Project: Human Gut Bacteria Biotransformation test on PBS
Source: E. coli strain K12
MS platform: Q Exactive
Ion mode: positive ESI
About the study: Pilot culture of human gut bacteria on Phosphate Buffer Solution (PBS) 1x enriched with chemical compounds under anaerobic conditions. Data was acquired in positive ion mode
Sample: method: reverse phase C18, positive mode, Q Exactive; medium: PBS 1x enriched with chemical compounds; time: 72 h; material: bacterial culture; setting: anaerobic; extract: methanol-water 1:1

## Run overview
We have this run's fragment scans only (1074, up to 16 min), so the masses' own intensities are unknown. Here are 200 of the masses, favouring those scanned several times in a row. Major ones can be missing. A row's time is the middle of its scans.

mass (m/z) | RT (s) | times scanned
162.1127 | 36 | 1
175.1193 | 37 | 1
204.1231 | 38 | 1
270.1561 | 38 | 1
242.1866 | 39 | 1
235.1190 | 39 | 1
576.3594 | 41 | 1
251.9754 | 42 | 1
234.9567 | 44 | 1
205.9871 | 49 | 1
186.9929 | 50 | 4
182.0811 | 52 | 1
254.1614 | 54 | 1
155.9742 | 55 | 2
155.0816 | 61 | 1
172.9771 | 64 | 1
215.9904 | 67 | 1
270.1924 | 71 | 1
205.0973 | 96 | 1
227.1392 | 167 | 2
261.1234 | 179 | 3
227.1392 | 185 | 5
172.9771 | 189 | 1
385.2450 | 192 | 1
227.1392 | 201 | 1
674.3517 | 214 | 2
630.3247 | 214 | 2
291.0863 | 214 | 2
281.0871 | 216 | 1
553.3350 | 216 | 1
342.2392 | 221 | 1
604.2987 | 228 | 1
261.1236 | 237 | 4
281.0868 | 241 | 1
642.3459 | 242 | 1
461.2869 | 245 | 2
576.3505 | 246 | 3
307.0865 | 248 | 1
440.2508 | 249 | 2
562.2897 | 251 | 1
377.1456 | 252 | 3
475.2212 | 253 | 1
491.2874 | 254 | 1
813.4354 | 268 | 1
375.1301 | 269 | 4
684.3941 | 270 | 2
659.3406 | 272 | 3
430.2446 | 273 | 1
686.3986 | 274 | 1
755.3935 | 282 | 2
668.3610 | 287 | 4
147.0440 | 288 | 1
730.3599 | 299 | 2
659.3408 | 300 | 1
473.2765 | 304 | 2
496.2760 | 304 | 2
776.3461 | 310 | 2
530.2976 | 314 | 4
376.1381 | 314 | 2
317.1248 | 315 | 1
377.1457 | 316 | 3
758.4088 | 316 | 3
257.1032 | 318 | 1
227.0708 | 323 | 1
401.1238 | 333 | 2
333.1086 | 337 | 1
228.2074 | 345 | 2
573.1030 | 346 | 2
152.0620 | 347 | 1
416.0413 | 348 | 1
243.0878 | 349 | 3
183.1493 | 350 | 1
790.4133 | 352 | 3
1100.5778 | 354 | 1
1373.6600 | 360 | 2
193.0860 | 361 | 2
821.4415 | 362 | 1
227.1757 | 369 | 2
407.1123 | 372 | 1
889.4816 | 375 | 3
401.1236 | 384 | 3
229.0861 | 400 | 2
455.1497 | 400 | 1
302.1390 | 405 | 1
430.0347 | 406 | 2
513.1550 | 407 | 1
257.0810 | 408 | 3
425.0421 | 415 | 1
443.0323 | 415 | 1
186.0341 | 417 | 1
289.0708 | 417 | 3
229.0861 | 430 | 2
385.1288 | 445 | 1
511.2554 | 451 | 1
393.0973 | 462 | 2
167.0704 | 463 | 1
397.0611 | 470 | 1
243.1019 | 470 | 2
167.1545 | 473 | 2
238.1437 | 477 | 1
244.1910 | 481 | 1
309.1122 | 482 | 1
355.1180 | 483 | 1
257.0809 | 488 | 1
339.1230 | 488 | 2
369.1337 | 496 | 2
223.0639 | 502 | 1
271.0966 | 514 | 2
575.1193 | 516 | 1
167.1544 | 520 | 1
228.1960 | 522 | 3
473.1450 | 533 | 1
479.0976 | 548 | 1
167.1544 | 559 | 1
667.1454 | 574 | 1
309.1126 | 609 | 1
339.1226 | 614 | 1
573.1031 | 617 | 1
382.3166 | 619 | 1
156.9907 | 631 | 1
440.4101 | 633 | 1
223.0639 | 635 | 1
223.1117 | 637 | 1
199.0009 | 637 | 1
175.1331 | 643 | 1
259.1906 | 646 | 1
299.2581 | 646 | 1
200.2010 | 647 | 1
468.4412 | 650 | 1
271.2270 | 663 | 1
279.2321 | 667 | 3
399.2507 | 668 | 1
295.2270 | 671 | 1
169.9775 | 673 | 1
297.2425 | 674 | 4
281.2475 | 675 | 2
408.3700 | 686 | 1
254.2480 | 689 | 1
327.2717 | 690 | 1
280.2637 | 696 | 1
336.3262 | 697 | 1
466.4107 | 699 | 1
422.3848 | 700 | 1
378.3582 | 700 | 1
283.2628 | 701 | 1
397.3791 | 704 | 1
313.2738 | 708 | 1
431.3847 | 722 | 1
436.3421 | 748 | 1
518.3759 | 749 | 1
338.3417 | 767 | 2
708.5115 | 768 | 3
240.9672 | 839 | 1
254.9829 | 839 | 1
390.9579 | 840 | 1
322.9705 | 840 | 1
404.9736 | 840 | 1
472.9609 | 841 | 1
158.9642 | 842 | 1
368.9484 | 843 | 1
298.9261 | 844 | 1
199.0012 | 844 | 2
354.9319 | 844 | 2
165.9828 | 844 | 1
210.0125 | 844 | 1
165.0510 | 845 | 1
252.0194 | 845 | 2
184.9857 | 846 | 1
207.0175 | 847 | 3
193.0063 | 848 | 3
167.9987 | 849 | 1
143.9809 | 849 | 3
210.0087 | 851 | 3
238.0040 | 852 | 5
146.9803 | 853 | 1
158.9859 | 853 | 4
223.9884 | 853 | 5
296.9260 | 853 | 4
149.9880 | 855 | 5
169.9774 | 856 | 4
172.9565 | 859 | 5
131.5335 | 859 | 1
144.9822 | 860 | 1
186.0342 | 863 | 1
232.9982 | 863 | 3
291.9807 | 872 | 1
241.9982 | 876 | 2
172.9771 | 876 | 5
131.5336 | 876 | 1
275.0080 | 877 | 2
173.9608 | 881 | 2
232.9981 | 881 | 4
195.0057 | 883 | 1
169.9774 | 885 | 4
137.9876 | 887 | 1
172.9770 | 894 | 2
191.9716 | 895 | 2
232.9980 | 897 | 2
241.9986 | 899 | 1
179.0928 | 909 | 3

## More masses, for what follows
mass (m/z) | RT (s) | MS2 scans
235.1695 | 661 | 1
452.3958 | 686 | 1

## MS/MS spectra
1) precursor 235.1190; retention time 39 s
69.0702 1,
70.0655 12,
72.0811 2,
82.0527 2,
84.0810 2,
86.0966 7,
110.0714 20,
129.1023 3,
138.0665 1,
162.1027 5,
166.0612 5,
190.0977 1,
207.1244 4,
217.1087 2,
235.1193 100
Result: Neutral formula C11H14N4O2 ([M+H]+); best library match Cyclo(his-pro), SMILES c1ncc(CC2NC(=O)C3CCCN3C2=O)[nH]1.
Assigned peaks: 70.0655 = C4H8N+; 110.0714 = C5H8N3+; 138.0665 = C6H8N3O+; 162.1027 = C9H12N3+; 166.0612 = C7H8N3O2+; 190.0977 = C10H12N3O+; 207.1244 = C10H15N4O+; 217.1087 = C11H13N4O+; 235.1193 = C11H15N4O2+ (precursor)

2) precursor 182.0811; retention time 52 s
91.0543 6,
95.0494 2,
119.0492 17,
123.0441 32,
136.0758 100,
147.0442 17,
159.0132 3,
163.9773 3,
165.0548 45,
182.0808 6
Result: [M+H]+ of Tyrosine (C9H11NO3); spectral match. NC(Cc1ccc(O)cc1)C(=O)O. Belongs to Carboxylic acids and derivatives.
Assigned peaks: 91.0543 = C7H7+; 95.0494 = C6H7O+; 119.0492 = C8H7O+; 123.0441 = C7H7O2+; 136.0758 = C8H10NO+; 147.0442 = C9H7O2+; 165.0548 = C9H9O3+; 182.0808 = C9H12NO3+ (precursor)

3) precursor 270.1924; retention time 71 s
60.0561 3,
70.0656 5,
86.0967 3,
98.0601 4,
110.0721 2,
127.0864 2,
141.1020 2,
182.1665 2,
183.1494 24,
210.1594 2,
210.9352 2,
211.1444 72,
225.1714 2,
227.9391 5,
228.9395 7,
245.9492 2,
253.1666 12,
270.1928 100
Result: [M+H]+ of C12H23N5O2; a weak lead is cyclo(L-Leu-Arg), CC(C)CC1NC(=O)C(CCCNC(=N)N)NC1=O or something close to it. Likely class: Carboxylic acids and derivatives.
Structure candidates for C12H23N5O2 [M+H]+, most likely first: cyclo(L-Leu-Arg), CC(C)CC1NC(=O)C(CCCNC(=N)N)NC1=O 0.26; CCC(C)C1NC(=O)C(CCCNC(=N)N)NC1=O (in silico) 0.08; something else 0.66
Assigned peaks: 70.0656 = C4H8N+; 86.0967 = C5H12N+; 98.0601 = C5H8NO+; 183.1494 = C10H19N2O+; 211.1444 = C11H19N2O2+; 253.1666 = C12H21N4O2+; 270.1928 = C12H24N5O2+ (precursor)

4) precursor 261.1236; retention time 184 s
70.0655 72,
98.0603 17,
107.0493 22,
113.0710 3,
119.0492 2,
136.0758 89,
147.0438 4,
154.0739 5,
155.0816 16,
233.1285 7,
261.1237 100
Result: Neutral formula C14H16N2O3 ([M+H]+); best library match cyclo(tyrosyl-prolyl), SMILES c1cc(CC2NC(=O)C3CCCN3C2=O)ccc1O.
Assigned peaks: 70.0655 = C4H8N+ pyrrolinium (proline/pyrrolidine immonium); 98.0603 = C5H8NO+; 107.0493 = C7H7O+ hydroxybenzyl; 113.0710 = C5H9N2O+; 119.0492 = C8H7O+; 136.0758 = C8H10NO+ tyrosine immonium; 147.0438 = C9H7O2+; 155.0816 = C7H11N2O2+; 233.1285 = C13H17N2O2+; 261.1237 = C14H17N2O3+ (precursor)

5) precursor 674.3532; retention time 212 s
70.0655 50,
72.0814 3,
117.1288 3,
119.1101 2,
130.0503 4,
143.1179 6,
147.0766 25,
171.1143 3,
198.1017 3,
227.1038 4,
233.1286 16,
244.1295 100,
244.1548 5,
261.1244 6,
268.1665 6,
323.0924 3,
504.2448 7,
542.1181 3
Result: [M+H]+ of C32H47N7O9; a weak lead is CC(N)C(=O)NC(C(=O)N1CCCC1C(=O)NC(Cc1ccc(O)cc1)C(=O)N1CCCC1C(=O)NC(CCC(N)=O)C(=O)O)C(C)C or something close to it. Likely class: Carboxylic acids and derivatives.
Assigned peaks: 70.0655 = C4H8N+; 143.1179 = C7H15N2O+; 147.0766 = C5H11N2O3+; 233.1286 = C13H17N2O2+; 244.1295 = C10H18N3O4+; 244.1548 = C12H22NO4+; 261.1244 = C14H17N2O3+; 268.1665 = C13H22N3O3+; 504.2448 = C24H34N5O7+

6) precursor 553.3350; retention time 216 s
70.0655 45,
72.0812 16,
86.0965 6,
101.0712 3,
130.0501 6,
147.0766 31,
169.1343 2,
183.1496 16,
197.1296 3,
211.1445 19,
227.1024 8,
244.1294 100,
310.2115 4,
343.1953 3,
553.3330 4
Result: [M+H]+ of C26H44N6O7; a weak lead is CC(C)CC(N)C(=O)N1CCCC1C(=O)NC(C(=O)N1CCCC1C(=O)NC(CCC(N)=O)C(=O)O)C(C)C or something close to it.
Assigned peaks: 70.0655 = C4H8N+; 72.0812 = C4H10N+; 86.0965 = C5H12N+; 130.0501 = C5H8NO3+; 147.0766 = C5H11N2O3+; 183.1496 = C10H19N2O+; 211.1445 = C11H19N2O2+; 227.1024 = C10H15N2O4+; 244.1294 = C10H18N3O4+; 553.3330 = C26H45N6O7+ (precursor)

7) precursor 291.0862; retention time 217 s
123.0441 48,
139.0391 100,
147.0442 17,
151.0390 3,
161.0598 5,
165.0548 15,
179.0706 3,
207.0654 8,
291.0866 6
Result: Neutral formula C15H14O6 ([M+H]+); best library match epicatechin, SMILES Oc1cc(O)c2c(c1)OC(c1ccc(O)c(O)c1)C(O)C2. The spectrum does not separate it from 3`,4,4`,5,7-Pentahydroxyflavan (Oc1cc(O)c2c(c1)OC(c1ccc(O)c(O)c1)CC2O).
Assigned peaks: 123.0441 = C7H7O2+; 139.0391 = C7H7O3+; 147.0442 = C9H7O2+; 151.0390 = C8H7O3+; 161.0598 = C10H9O2+; 165.0548 = C9H9O3+; 179.0706 = C10H11O3+; 207.0654 = C11H11O4+; 291.0866 = C15H15O6+ (precursor)

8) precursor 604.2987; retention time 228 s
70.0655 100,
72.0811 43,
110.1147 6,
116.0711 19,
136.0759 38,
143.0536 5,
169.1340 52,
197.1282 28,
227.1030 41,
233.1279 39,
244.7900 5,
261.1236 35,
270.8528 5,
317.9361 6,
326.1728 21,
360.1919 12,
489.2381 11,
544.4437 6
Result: Likely beta-casochemotide-1, CC(C)C(NC(=O)C1CCCN1C(=O)C(N)Cc1ccc(O)cc1)C(=O)NC(CCC(=O)O)C(=O)N1CCCC1C(=O)O or a close isomer (C29H41N5O9, [M+H]+). Likely class: Polypeptides.
Assigned peaks: 70.0655 = C4H8N+; 72.0811 = C4H10N+; 116.0711 = C5H10NO2+; 136.0759 = C8H10NO+; 169.1340 = C9H17N2O+; 197.1282 = C10H17N2O2+; 227.1030 = C10H15N2O4+; 233.1279 = C13H17N2O2+; 261.1236 = C14H17N2O3+; 326.1728 = C17H26O6+•; 360.1919 = C19H26N3O4+; 489.2381 = C27H31N5O4+•

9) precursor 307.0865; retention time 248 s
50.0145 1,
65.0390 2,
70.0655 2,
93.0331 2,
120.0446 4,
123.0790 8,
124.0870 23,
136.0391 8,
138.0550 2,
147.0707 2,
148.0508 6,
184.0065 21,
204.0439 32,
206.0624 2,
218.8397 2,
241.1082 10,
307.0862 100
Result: [M+H]+ of C13H14N4O3S, probably Cc1cc(C)nc(NS(=O)(=O)c2ccc(NC=O)cc2)n1. Likely class: Benzene and substituted derivatives.
Structure candidates for C13H14N4O3S [M+H]+, most likely first: Cc1cc(C)nc(NS(=O)(=O)c2ccc(NC=O)cc2)n1 0.72; something else 0.28
Assigned peaks: 65.0390 = C5H5+; 70.0655 = C4H8N+; 93.0331 = C6H5O+; 120.0446 = C7H6NO+; 123.0790 = C6H9N3+•; 124.0870 = C6H10N3+; 136.0391 = C7H6NO2+; 138.0550 = C7H8NO2+; 148.0508 = C7H6N3O+; 184.0065 = C7H6NO3S+; 204.0439 = C6H10N3O3S+; 241.1082 = C13H13N4O+; 307.0862 = C13H15N4O3S+ (precursor)

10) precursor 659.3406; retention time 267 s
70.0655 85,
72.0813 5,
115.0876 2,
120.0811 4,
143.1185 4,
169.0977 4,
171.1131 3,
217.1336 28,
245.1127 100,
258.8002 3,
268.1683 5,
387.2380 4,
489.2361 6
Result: Likely CC(NC(=O)C(N)C(C)C)C(=O)N1CCCC1C(=O)NC(Cc1ccccc1)C(=O)N1CCCC1C(=O)NC(CCC(=O)O)C(=O)O or a close isomer (C32H46N6O9, [M+H]+). Likely class: Carboxylic acids and derivatives.
Assigned peaks: 70.0655 = C4H8N+; 72.0813 = C4H10N+; 143.1185 = C7H15N2O+; 169.0977 = C8H13N2O2+; 217.1336 = C13H17N2O+; 245.1127 = C10H17N2O5+; 387.2380 = C20H35O7+

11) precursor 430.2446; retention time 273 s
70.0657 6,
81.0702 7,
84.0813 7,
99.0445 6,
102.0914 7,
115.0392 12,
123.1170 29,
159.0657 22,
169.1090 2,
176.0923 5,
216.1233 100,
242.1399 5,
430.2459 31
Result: [M+H]+ of C21H35NO8, probably COC(=O)CCC(=O)OCCN1C(C)(C)CC(OC(=O)CCC(=O)OC)CC1(C)C. Likely class: Carboxylic acids and derivatives.
Structure candidates for C21H35NO8 [M+H]+, most likely first: COC(=O)CCC(=O)OCCN1C(C)(C)CC(OC(=O)CCC(=O)OC)CC1(C)C 0.77; something else 0.23
Assigned peaks: 70.0657 = C4H8N+; 81.0702 = C6H9+; 84.0813 = C5H10N+ tetrahydropyridinium (piperidine type); 99.0445 = C5H7O2+; 102.0914 = C5H12NO+; 115.0392 = C5H7O3+; 123.1170 = C9H15+; 159.0657 = C7H11O4+; 176.0923 = C7H14NO4+; 216.1233 = C10H18NO4+; 242.1399 = C12H20NO4+; 430.2459 = C21H36NO8+ (precursor)

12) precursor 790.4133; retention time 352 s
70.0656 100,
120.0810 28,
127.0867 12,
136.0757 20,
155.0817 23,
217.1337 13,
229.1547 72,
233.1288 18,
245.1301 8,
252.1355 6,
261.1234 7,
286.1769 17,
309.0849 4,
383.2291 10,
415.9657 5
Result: [M+H]+ of C41H55N7O9; a weak lead is CCC(C)C(NC(=O)C1CCCN1C(=O)CNC(=O)C1CCCN1C(=O)C(Cc1ccccc1)NC(=O)C1CCCN1C(=O)C(N)Cc1ccc(O)cc1)C(=O)O or something close to it.
Assigned peaks: 70.0656 = C4H8N+; 120.0810 = C8H10N+; 127.0867 = C6H11N2O+; 136.0757 = C8H10NO+; 155.0817 = C7H11N2O2+; 217.1337 = C13H17N2O+; 229.1547 = C11H21N2O3+; 233.1288 = C13H17N2O2+; 261.1234 = C14H17N2O3+

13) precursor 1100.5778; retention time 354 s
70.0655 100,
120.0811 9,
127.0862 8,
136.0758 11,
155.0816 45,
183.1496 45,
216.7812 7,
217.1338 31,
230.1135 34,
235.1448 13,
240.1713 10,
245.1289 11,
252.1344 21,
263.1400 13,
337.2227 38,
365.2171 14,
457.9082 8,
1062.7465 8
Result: [M+H]+ of C55H77N11O13; a weak lead is CCC(C)C(NC(=O)C1CCCN1C(=O)CNC(=O)C1CCCN1C(=O)C(Cc1ccccc1)NC(=O)C1CCCN1C(=O)C(Cc1ccc(O)cc1)NC(=O)C(N)C(C)C)C(=O)N1CCCC1C(=O)NC(CC(N)=O)C(=O)O or something close to it.
Assigned peaks: 70.0655 = C4H8N+; 120.0811 = C8H10N+; 127.0862 = C6H11N2O+; 136.0758 = C8H10NO+; 155.0816 = C7H11N2O2+; 183.1496 = C10H19N2O+; 217.1338 = C13H17N2O+; 230.1135 = C9H16N3O4+; 235.1448 = C13H19N2O2+; 240.1713 = C12H22N3O2+; 245.1289 = C14H17N2O2+; 252.1344 = C12H18N3O3+; 263.1400 = C14H19N2O3+

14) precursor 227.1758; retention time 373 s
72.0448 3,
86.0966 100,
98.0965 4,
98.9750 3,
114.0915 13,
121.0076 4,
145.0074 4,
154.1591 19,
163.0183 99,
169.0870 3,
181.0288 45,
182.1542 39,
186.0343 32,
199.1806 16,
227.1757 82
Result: [M+H]+ of C12H22N2O2; a weak lead is Cyclo(L-leucyl-leucyl), CC(C)CC1NC(=O)C(CC(C)C)NC1=O or something close to it.
Assigned peaks: 86.0966 = C5H12N+; 98.0965 = C6H12N+; 114.0915 = C6H12NO+; 154.1591 = C10H20N+; 182.1542 = C11H20NO+; 199.1806 = C11H23N2O+; 227.1757 = C12H23N2O2+ (precursor)

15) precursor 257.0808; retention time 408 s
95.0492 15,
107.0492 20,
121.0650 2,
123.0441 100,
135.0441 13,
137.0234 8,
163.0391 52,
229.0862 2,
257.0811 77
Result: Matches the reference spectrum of Dihydrodaidzein. Formula C15H12O4, ion [M+H]+, structure O=C1c2ccc(O)cc2OCC1c1ccc(O)cc1. Class: Phenylpropanoids and polyketides / Isoflavonoids.
Assigned peaks: 95.0492 = C6H7O+; 107.0492 = C7H7O+; 121.0650 = C8H9O+; 123.0441 = C7H7O2+; 135.0441 = C8H7O2+; 137.0234 = C7H5O3+; 163.0391 = C9H7O3+; 229.0862 = C14H13O3+; 257.0811 = C15H13O4+ (precursor)

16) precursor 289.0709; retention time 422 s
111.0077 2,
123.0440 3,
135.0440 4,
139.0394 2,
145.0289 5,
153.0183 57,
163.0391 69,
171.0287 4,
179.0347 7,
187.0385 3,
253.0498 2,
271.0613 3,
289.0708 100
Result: Eriodictyol, C15H12O6, [M+H]+, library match (level 2). SMILES Oc1ccc(C2CC(=O)c3c(O)cc(O)cc3O2)cc1O Could also be O=C1c2cc(O)cc(O)c2OCC1c1ccc(O)c(O)c1.
Assigned peaks: 111.0077 = C5H3O3+; 123.0440 = C7H7O2+; 135.0440 = C8H7O2+; 139.0394 = C7H7O3+; 145.0289 = C9H5O2+; 153.0183 = C7H5O4+; 163.0391 = C9H7O3+; 171.0287 = C7H7O5+; 179.0347 = C9H7O4+; 187.0385 = C11H7O3+; 271.0613 = C15H11O5+; 289.0708 = C15H13O6+ (precursor)

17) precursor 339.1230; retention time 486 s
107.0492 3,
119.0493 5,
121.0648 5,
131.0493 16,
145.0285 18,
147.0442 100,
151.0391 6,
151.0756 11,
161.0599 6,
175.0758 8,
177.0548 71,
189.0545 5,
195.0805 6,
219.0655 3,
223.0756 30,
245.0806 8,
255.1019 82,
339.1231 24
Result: [M+H]+ of Demethoxycurcumin (C20H18O5); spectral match. c1(O)ccc(C=CC(=O)CC(=O)C=Cc2ccc(O)cc2)cc1OC.
Assigned peaks: 107.0492 = C7H7O+; 119.0493 = C8H7O+; 121.0648 = C8H9O+; 131.0493 = C9H7O+; 145.0285 = C9H5O2+; 147.0442 = C9H7O2+ coumaroyl acylium; 151.0391 = C8H7O3+; 151.0756 = C9H11O2+; 161.0599 = C10H9O2+; 175.0758 = C11H11O2+; 177.0548 = C10H9O3+ feruloyl acylium; 189.0545 = C11H9O3+; 195.0805 = C14H11O+; 219.0655 = C12H11O4+; 223.0756 = C15H11O2+; 255.1019 = C16H15O3+; 339.1231 = C20H19O5+ (precursor)

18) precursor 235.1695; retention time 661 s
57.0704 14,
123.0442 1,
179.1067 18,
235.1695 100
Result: [M+H]+ of C15H22O2, probably 3,5-Ditert-butyl-4-hydroxybenzaldehyde, CC(C)(C)c1cc(C=O)cc(C(C)(C)C)c1O.
Structure candidates for C15H22O2 [M+H]+, most likely first: 3,5-Ditert-butyl-4-hydroxybenzaldehyde, CC(C)(C)c1cc(C=O)cc(C(C)(C)C)c1O 0.88; 3,5-Di-tert-butylsalicylaldehyde, CC(C)(C)c1cc(C=O)c(O)c(C(C)(C)C)c1 0.06; something else 0.06
Assigned peaks: 57.0704 = C4H9+; 123.0442 = C7H7O2+; 179.1067 = C11H15O2+; 235.1695 = C15H23O2+ (precursor)

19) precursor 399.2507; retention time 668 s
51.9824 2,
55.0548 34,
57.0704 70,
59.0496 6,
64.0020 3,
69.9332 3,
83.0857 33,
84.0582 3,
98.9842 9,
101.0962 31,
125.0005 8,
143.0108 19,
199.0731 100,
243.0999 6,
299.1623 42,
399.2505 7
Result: C18H39O7P, seen as [M+H]+; assigned to Tri(butoxyethyl)phosphate, CCCCOCCOP(=O)(OCCOCCCC)OCCOCCCC.
Structure candidates for C18H39O7P [M+H]+, most likely first: Tri(butoxyethyl)phosphate, CCCCOCCOP(=O)(OCCOCCCC)OCCOCCCC 0.97; something else 0.03
Assigned peaks: 55.0548 = C4H7+; 57.0704 = C4H9+; 59.0496 = C3H7O+; 83.0857 = C6H11+; 98.9842 = H4O4P+; 101.0962 = C6H13O+; 125.0005 = C2H6O4P+; 143.0108 = C2H8O5P+; 199.0731 = C6H16O5P+; 243.0999 = C8H20O6P+; 299.1623 = C12H28O6P+; 399.2505 = C18H40O7P+ (precursor)

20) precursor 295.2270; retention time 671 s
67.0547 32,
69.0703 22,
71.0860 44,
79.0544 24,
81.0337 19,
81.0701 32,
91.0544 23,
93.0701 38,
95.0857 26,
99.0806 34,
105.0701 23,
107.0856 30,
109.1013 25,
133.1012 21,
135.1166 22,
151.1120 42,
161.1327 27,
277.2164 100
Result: Tentatively the lipid FA 18:3;O (C18H30O3, [M+H]+).
Assigned peaks: 67.0547 = C5H7+; 69.0703 = C5H9+; 71.0860 = C5H11+; 79.0544 = C6H7+; 81.0337 = C5H5O+; 81.0701 = C6H9+; 91.0544 = C7H7+; 93.0701 = C7H9+; 95.0857 = C7H11+; 99.0806 = C6H11O+; 105.0701 = C8H9+; 107.0856 = C8H11+; 109.1013 = C8H13+; 133.1012 = C10H13+; 135.1166 = C10H15+; 151.1120 = C10H15O+; 161.1327 = C12H17+; 277.2164 = C18H29O2+

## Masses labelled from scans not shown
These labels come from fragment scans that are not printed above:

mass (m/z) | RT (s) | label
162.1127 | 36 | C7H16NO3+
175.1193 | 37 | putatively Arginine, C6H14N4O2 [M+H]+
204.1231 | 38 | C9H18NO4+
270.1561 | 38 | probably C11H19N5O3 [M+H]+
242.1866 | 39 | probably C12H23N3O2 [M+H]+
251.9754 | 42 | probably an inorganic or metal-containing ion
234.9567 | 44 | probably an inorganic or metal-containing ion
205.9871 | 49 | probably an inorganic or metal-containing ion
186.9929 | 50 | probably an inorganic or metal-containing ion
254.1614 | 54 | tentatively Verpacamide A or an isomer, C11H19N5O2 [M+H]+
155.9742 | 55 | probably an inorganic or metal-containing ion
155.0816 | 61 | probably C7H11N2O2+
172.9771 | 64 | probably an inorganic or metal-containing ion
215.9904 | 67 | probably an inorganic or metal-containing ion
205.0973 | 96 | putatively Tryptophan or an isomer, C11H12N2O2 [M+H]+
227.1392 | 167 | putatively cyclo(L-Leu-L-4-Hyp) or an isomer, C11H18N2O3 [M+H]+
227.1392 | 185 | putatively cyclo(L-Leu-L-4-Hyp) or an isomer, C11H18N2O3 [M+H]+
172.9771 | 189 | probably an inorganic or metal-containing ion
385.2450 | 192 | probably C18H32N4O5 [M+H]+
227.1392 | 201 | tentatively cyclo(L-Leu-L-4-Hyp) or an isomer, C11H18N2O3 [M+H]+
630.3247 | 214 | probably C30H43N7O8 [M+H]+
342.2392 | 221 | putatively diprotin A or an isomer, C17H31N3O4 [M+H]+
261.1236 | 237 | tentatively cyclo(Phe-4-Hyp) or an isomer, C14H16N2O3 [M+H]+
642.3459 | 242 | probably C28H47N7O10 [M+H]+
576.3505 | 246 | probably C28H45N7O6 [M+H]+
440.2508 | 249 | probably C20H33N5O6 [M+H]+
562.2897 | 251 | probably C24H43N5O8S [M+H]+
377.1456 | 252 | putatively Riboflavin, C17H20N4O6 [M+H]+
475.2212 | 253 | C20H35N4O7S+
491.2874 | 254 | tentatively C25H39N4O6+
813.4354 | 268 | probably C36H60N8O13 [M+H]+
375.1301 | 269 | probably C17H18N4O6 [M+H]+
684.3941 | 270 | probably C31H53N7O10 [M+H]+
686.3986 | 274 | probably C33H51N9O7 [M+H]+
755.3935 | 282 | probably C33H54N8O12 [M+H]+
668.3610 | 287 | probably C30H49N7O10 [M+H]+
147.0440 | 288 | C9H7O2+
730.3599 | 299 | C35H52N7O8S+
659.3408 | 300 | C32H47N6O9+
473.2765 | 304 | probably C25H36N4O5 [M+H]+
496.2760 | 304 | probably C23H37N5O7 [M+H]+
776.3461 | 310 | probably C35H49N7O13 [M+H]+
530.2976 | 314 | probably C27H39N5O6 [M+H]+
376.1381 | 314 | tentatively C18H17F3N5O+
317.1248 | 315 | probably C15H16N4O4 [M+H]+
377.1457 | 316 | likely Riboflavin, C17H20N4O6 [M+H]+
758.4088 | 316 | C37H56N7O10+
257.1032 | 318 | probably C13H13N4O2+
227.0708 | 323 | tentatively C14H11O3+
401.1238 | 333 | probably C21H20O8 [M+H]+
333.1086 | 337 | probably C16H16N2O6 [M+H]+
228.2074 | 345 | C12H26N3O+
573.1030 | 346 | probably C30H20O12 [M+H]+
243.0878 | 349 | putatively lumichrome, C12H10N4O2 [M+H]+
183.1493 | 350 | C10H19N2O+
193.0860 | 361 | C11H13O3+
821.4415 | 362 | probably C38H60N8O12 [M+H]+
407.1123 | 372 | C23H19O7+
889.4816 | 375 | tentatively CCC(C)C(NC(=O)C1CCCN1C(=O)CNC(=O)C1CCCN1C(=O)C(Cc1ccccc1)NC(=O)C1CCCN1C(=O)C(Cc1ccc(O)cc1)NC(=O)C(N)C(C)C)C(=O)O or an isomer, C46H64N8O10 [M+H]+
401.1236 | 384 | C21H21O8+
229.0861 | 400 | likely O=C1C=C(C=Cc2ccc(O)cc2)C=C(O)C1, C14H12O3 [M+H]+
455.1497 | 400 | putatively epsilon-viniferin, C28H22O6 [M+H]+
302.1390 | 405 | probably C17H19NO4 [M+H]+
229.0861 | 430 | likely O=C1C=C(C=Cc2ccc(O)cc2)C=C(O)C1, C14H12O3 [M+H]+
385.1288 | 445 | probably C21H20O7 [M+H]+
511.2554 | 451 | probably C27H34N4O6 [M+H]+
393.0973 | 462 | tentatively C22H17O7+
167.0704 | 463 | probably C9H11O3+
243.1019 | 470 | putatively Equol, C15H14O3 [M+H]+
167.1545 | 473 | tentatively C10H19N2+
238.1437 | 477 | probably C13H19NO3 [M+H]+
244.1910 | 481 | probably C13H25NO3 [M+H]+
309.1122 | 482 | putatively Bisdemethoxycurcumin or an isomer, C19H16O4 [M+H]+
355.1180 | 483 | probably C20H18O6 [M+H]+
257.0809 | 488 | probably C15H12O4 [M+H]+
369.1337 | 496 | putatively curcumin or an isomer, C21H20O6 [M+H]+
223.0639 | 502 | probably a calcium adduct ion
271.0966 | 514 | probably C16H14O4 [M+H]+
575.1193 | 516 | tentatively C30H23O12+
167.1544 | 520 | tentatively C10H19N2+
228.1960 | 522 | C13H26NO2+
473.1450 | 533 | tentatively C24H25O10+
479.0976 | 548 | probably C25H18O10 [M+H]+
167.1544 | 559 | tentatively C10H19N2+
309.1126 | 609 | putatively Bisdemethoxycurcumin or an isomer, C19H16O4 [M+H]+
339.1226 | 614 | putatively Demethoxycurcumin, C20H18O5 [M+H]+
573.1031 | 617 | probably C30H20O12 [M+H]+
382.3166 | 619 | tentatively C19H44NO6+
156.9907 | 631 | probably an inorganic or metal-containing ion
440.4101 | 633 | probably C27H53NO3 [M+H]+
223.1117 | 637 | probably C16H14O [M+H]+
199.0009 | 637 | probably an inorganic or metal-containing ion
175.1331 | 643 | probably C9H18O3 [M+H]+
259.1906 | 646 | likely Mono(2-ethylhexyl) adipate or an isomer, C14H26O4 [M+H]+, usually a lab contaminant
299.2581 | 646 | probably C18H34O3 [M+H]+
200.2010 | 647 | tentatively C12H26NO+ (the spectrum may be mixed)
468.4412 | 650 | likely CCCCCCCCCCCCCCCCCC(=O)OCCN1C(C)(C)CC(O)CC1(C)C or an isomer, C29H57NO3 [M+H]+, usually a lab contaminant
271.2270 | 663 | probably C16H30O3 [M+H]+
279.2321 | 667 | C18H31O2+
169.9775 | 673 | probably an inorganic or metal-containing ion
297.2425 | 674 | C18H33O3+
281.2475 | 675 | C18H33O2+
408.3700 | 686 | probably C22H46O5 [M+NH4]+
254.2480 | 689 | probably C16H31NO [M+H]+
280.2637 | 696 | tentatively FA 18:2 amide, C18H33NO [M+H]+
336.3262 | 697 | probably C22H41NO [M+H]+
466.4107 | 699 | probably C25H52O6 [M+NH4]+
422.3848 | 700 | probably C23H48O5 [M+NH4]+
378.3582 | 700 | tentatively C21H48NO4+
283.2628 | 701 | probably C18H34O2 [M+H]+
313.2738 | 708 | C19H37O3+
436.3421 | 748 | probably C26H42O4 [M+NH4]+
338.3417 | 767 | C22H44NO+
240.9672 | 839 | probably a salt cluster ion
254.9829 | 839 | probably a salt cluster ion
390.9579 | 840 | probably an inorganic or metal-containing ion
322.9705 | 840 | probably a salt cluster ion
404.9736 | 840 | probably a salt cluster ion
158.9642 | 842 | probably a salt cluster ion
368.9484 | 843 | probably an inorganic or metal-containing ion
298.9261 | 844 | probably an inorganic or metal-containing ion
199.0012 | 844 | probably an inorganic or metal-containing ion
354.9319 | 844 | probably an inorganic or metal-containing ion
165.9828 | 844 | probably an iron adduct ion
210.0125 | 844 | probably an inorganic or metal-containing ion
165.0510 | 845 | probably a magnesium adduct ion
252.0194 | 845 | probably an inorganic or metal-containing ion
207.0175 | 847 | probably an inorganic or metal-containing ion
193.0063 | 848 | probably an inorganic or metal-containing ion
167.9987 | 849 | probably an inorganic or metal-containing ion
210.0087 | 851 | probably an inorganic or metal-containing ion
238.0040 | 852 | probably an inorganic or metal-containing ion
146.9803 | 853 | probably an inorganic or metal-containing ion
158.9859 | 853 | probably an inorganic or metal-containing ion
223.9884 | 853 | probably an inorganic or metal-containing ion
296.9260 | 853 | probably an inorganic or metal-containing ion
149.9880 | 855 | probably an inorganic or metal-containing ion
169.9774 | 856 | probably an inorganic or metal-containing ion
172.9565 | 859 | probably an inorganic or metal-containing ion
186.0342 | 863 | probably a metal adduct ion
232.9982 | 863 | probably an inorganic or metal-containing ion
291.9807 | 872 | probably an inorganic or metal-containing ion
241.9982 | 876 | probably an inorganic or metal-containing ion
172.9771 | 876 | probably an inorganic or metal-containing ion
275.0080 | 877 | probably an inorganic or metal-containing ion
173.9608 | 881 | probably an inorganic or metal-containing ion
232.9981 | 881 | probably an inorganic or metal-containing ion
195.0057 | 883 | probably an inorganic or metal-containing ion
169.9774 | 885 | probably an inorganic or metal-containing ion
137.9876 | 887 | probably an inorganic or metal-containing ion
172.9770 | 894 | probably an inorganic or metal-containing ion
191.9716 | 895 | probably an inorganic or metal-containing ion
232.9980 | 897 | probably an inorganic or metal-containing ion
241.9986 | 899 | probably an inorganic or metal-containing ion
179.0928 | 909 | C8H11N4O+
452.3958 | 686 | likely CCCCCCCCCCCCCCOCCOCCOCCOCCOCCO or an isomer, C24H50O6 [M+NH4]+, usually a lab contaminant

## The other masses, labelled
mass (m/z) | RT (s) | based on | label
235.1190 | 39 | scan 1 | putatively Cyclo(his-pro), C11H14N4O2 [M+H]+
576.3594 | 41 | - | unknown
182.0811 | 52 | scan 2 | putatively Tyrosine, C9H11NO3 [M+H]+
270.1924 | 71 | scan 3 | tentatively cyclo(L-Leu-Arg) or an isomer, C12H23N5O2 [M+H]+
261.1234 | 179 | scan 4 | putatively cyclo(tyrosyl-prolyl), C14H16N2O3 [M+H]+
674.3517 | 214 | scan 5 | tentatively CC(N)C(=O)NC(C(=O)N1CCCC1C(=O)NC(Cc1ccc(O)cc1)C(=O)N1CCCC1C(=O)NC(CCC(N)=O)C(=O)O)C(C)C or an isomer, C32H47N7O9 [M+H]+
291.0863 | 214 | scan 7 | putatively epicatechin or an isomer, C15H14O6 [M+H]+
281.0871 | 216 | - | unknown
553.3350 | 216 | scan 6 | tentatively CC(C)CC(N)C(=O)N1CCCC1C(=O)NC(C(=O)N1CCCC1C(=O)NC(CCC(N)=O)C(=O)O)C(C)C or an isomer, C26H44N6O7 [M+H]+
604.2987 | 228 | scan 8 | likely beta-casochemotide-1 or an isomer, C29H41N5O9 [M+H]+
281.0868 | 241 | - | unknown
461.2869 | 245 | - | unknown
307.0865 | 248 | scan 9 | likely Cc1cc(C)nc(NS(=O)(=O)c2ccc(NC=O)cc2)n1, C13H14N4O3S [M+H]+
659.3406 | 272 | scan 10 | likely CC(NC(=O)C(N)C(C)C)C(=O)N1CCCC1C(=O)NC(Cc1ccccc1)C(=O)N1CCCC1C(=O)NC(CCC(=O)O)C(=O)O or an isomer, C32H46N6O9 [M+H]+
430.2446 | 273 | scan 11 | likely COC(=O)CCC(=O)OCCN1C(C)(C)CC(OC(=O)CCC(=O)OC)CC1(C)C, C21H35NO8 [M+H]+, usually a lab contaminant
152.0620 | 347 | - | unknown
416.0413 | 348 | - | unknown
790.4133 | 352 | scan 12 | tentatively CCC(C)C(NC(=O)C1CCCN1C(=O)CNC(=O)C1CCCN1C(=O)C(Cc1ccccc1)NC(=O)C1CCCN1C(=O)C(N)Cc1ccc(O)cc1)C(=O)O or an isomer, C41H55N7O9 [M+H]+
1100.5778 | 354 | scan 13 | tentatively CCC(C)C(NC(=O)C1CCCN1C(=O)CNC(=O)C1CCCN1C(=O)C(Cc1ccccc1)NC(=O)C1CCCN1C(=O)C(Cc1ccc(O)cc1)NC(=O)C(N)C(C)C)C(=O)N1CCCC1C(=O)NC(CC(N)=O)C(=O)O or an isomer, C55H77N11O13 [M+H]+
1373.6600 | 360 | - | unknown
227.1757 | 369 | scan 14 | tentatively Cyclo(L-leucyl-leucyl) or an isomer, C12H22N2O2 [M+H]+
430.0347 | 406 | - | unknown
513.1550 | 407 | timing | probably [2M+H]+ of the molecule that gives 257.0810 (putatively Dihydrodaidzein)
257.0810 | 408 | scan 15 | putatively Dihydrodaidzein, C15H12O4 [M+H]+
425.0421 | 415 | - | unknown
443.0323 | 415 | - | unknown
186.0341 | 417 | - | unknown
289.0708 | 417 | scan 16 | putatively Eriodictyol or an isomer, C15H12O6 [M+H]+
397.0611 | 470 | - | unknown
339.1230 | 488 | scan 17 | putatively Demethoxycurcumin, C20H18O5 [M+H]+
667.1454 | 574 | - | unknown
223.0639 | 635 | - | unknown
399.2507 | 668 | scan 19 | Tri(butoxyethyl)phosphate, C18H39O7P [M+H]+, usually a lab contaminant
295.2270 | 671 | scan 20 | tentatively FA 18:3;O, C18H30O3 [M+H]+
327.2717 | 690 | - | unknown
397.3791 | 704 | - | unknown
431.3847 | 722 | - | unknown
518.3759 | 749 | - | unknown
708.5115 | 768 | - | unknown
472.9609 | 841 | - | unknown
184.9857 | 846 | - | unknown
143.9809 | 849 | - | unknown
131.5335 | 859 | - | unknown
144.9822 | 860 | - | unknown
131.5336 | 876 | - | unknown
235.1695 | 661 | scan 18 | likely 3,5-Ditert-butyl-4-hydroxybenzaldehyde, C15H22O2 [M+H]+, usually a lab contaminant

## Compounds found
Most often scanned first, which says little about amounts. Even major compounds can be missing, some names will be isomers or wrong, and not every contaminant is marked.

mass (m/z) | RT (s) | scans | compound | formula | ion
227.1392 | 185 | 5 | putatively cyclo(L-Leu-L-4-Hyp) or an isomer | C11H18N2O3 | [M+H]+
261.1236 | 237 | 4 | tentatively cyclo(Phe-4-Hyp) or an isomer | C14H16N2O3 | [M+H]+
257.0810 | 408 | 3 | putatively Dihydrodaidzein | C15H12O4 | [M+H]+
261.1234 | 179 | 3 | putatively cyclo(tyrosyl-prolyl) | C14H16N2O3 | [M+H]+
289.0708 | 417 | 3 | putatively Eriodictyol or an isomer | C15H12O6 | [M+H]+
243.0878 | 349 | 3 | putatively lumichrome | C12H10N4O2 | [M+H]+
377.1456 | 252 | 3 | putatively Riboflavin | C17H20N4O6 | [M+H]+
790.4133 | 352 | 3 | tentatively CCC(C)C(NC(=O)C1CCCN1C(=O)CNC(=O)C1CCCN1C(=O)C(Cc1ccccc1)NC(=O)C1CCCN1C(=O)C(N)Cc1ccc(O)cc1)C(=O)O or an isomer | C41H55N7O9 | [M+H]+
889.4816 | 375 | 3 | tentatively CCC(C)C(NC(=O)C1CCCN1C(=O)CNC(=O)C1CCCN1C(=O)C(Cc1ccccc1)NC(=O)C1CCCN1C(=O)C(Cc1ccc(O)cc1)NC(=O)C(N)C(C)C)C(=O)O or an isomer | C46H64N8O10 | [M+H]+
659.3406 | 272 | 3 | likely CC(NC(=O)C(N)C(C)C)C(=O)N1CCCC1C(=O)NC(Cc1ccccc1)C(=O)N1CCCC1C(=O)NC(CCC(=O)O)C(=O)O or an isomer | C32H46N6O9 | [M+H]+
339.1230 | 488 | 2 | putatively Demethoxycurcumin | C20H18O5 | [M+H]+
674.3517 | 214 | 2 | tentatively CC(N)C(=O)NC(C(=O)N1CCCC1C(=O)NC(Cc1ccc(O)cc1)C(=O)N1CCCC1C(=O)NC(CCC(N)=O)C(=O)O)C(C)C or an isomer | C32H47N7O9 | [M+H]+
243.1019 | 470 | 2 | putatively Equol | C15H14O3 | [M+H]+
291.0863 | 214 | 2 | putatively epicatechin or an isomer | C15H14O6 | [M+H]+
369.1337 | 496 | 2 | putatively curcumin or an isomer | C21H20O6 | [M+H]+
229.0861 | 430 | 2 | likely O=C1C=C(C=Cc2ccc(O)cc2)C=C(O)C1 | C14H12O3 | [M+H]+
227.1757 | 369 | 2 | tentatively Cyclo(L-leucyl-leucyl) or an isomer | C12H22N2O2 | [M+H]+
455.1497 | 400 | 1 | putatively epsilon-viniferin | C28H22O6 | [M+H]+
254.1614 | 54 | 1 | tentatively Verpacamide A or an isomer | C11H19N5O2 | [M+H]+
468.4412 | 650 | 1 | likely CCCCCCCCCCCCCCCCCC(=O)OCCN1C(C)(C)CC(O)CC1(C)C or an isomer, usually a lab contaminant | C29H57NO3 | [M+H]+
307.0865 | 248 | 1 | likely Cc1cc(C)nc(NS(=O)(=O)c2ccc(NC=O)cc2)n1 | C13H14N4O3S | [M+H]+
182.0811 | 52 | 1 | putatively Tyrosine | C9H11NO3 | [M+H]+
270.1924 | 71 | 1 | tentatively cyclo(L-Leu-Arg) or an isomer | C12H23N5O2 | [M+H]+
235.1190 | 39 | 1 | putatively Cyclo(his-pro) | C11H14N4O2 | [M+H]+
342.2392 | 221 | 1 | putatively diprotin A or an isomer | C17H31N3O4 | [M+H]+
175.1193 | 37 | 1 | putatively Arginine | C6H14N4O2 | [M+H]+
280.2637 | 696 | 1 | tentatively FA 18:2 amide | C18H33NO | [M+H]+
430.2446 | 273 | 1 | likely COC(=O)CCC(=O)OCCN1C(C)(C)CC(OC(=O)CCC(=O)OC)CC1(C)C, usually a lab contaminant | C21H35NO8 | [M+H]+
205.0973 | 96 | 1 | putatively Tryptophan or an isomer | C11H12N2O2 | [M+H]+
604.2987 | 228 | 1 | likely beta-casochemotide-1 or an isomer | C29H41N5O9 | [M+H]+
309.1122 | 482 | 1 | putatively Bisdemethoxycurcumin or an isomer | C19H16O4 | [M+H]+
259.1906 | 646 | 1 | likely Mono(2-ethylhexyl) adipate or an isomer, usually a lab contaminant | C14H26O4 | [M+H]+
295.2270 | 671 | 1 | tentatively FA 18:3;O | C18H30O3 | [M+H]+
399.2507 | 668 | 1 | Tri(butoxyethyl)phosphate, usually a lab contaminant | C18H39O7P | [M+H]+
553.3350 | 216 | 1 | tentatively CC(C)CC(N)C(=O)N1CCCC1C(=O)NC(C(=O)N1CCCC1C(=O)NC(CCC(N)=O)C(=O)O)C(C)C or an isomer | C26H44N6O7 | [M+H]+
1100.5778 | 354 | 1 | tentatively CCC(C)C(NC(=O)C1CCCN1C(=O)CNC(=O)C1CCCN1C(=O)C(Cc1ccccc1)NC(=O)C1CCCN1C(=O)C(Cc1ccc(O)cc1)NC(=O)C(N)C(C)C)C(=O)N1CCCC1C(=O)NC(CC(N)=O)C(=O)O or an isomer | C55H77N11O13 | [M+H]+
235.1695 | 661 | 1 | likely 3,5-Ditert-butyl-4-hydroxybenzaldehyde, usually a lab contaminant | C15H22O2 | [M+H]+
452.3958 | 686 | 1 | likely CCCCCCCCCCCCCCOCCOCCOCCOCCOCCO or an isomer, usually a lab contaminant | C24H50O6 | [M+NH4]+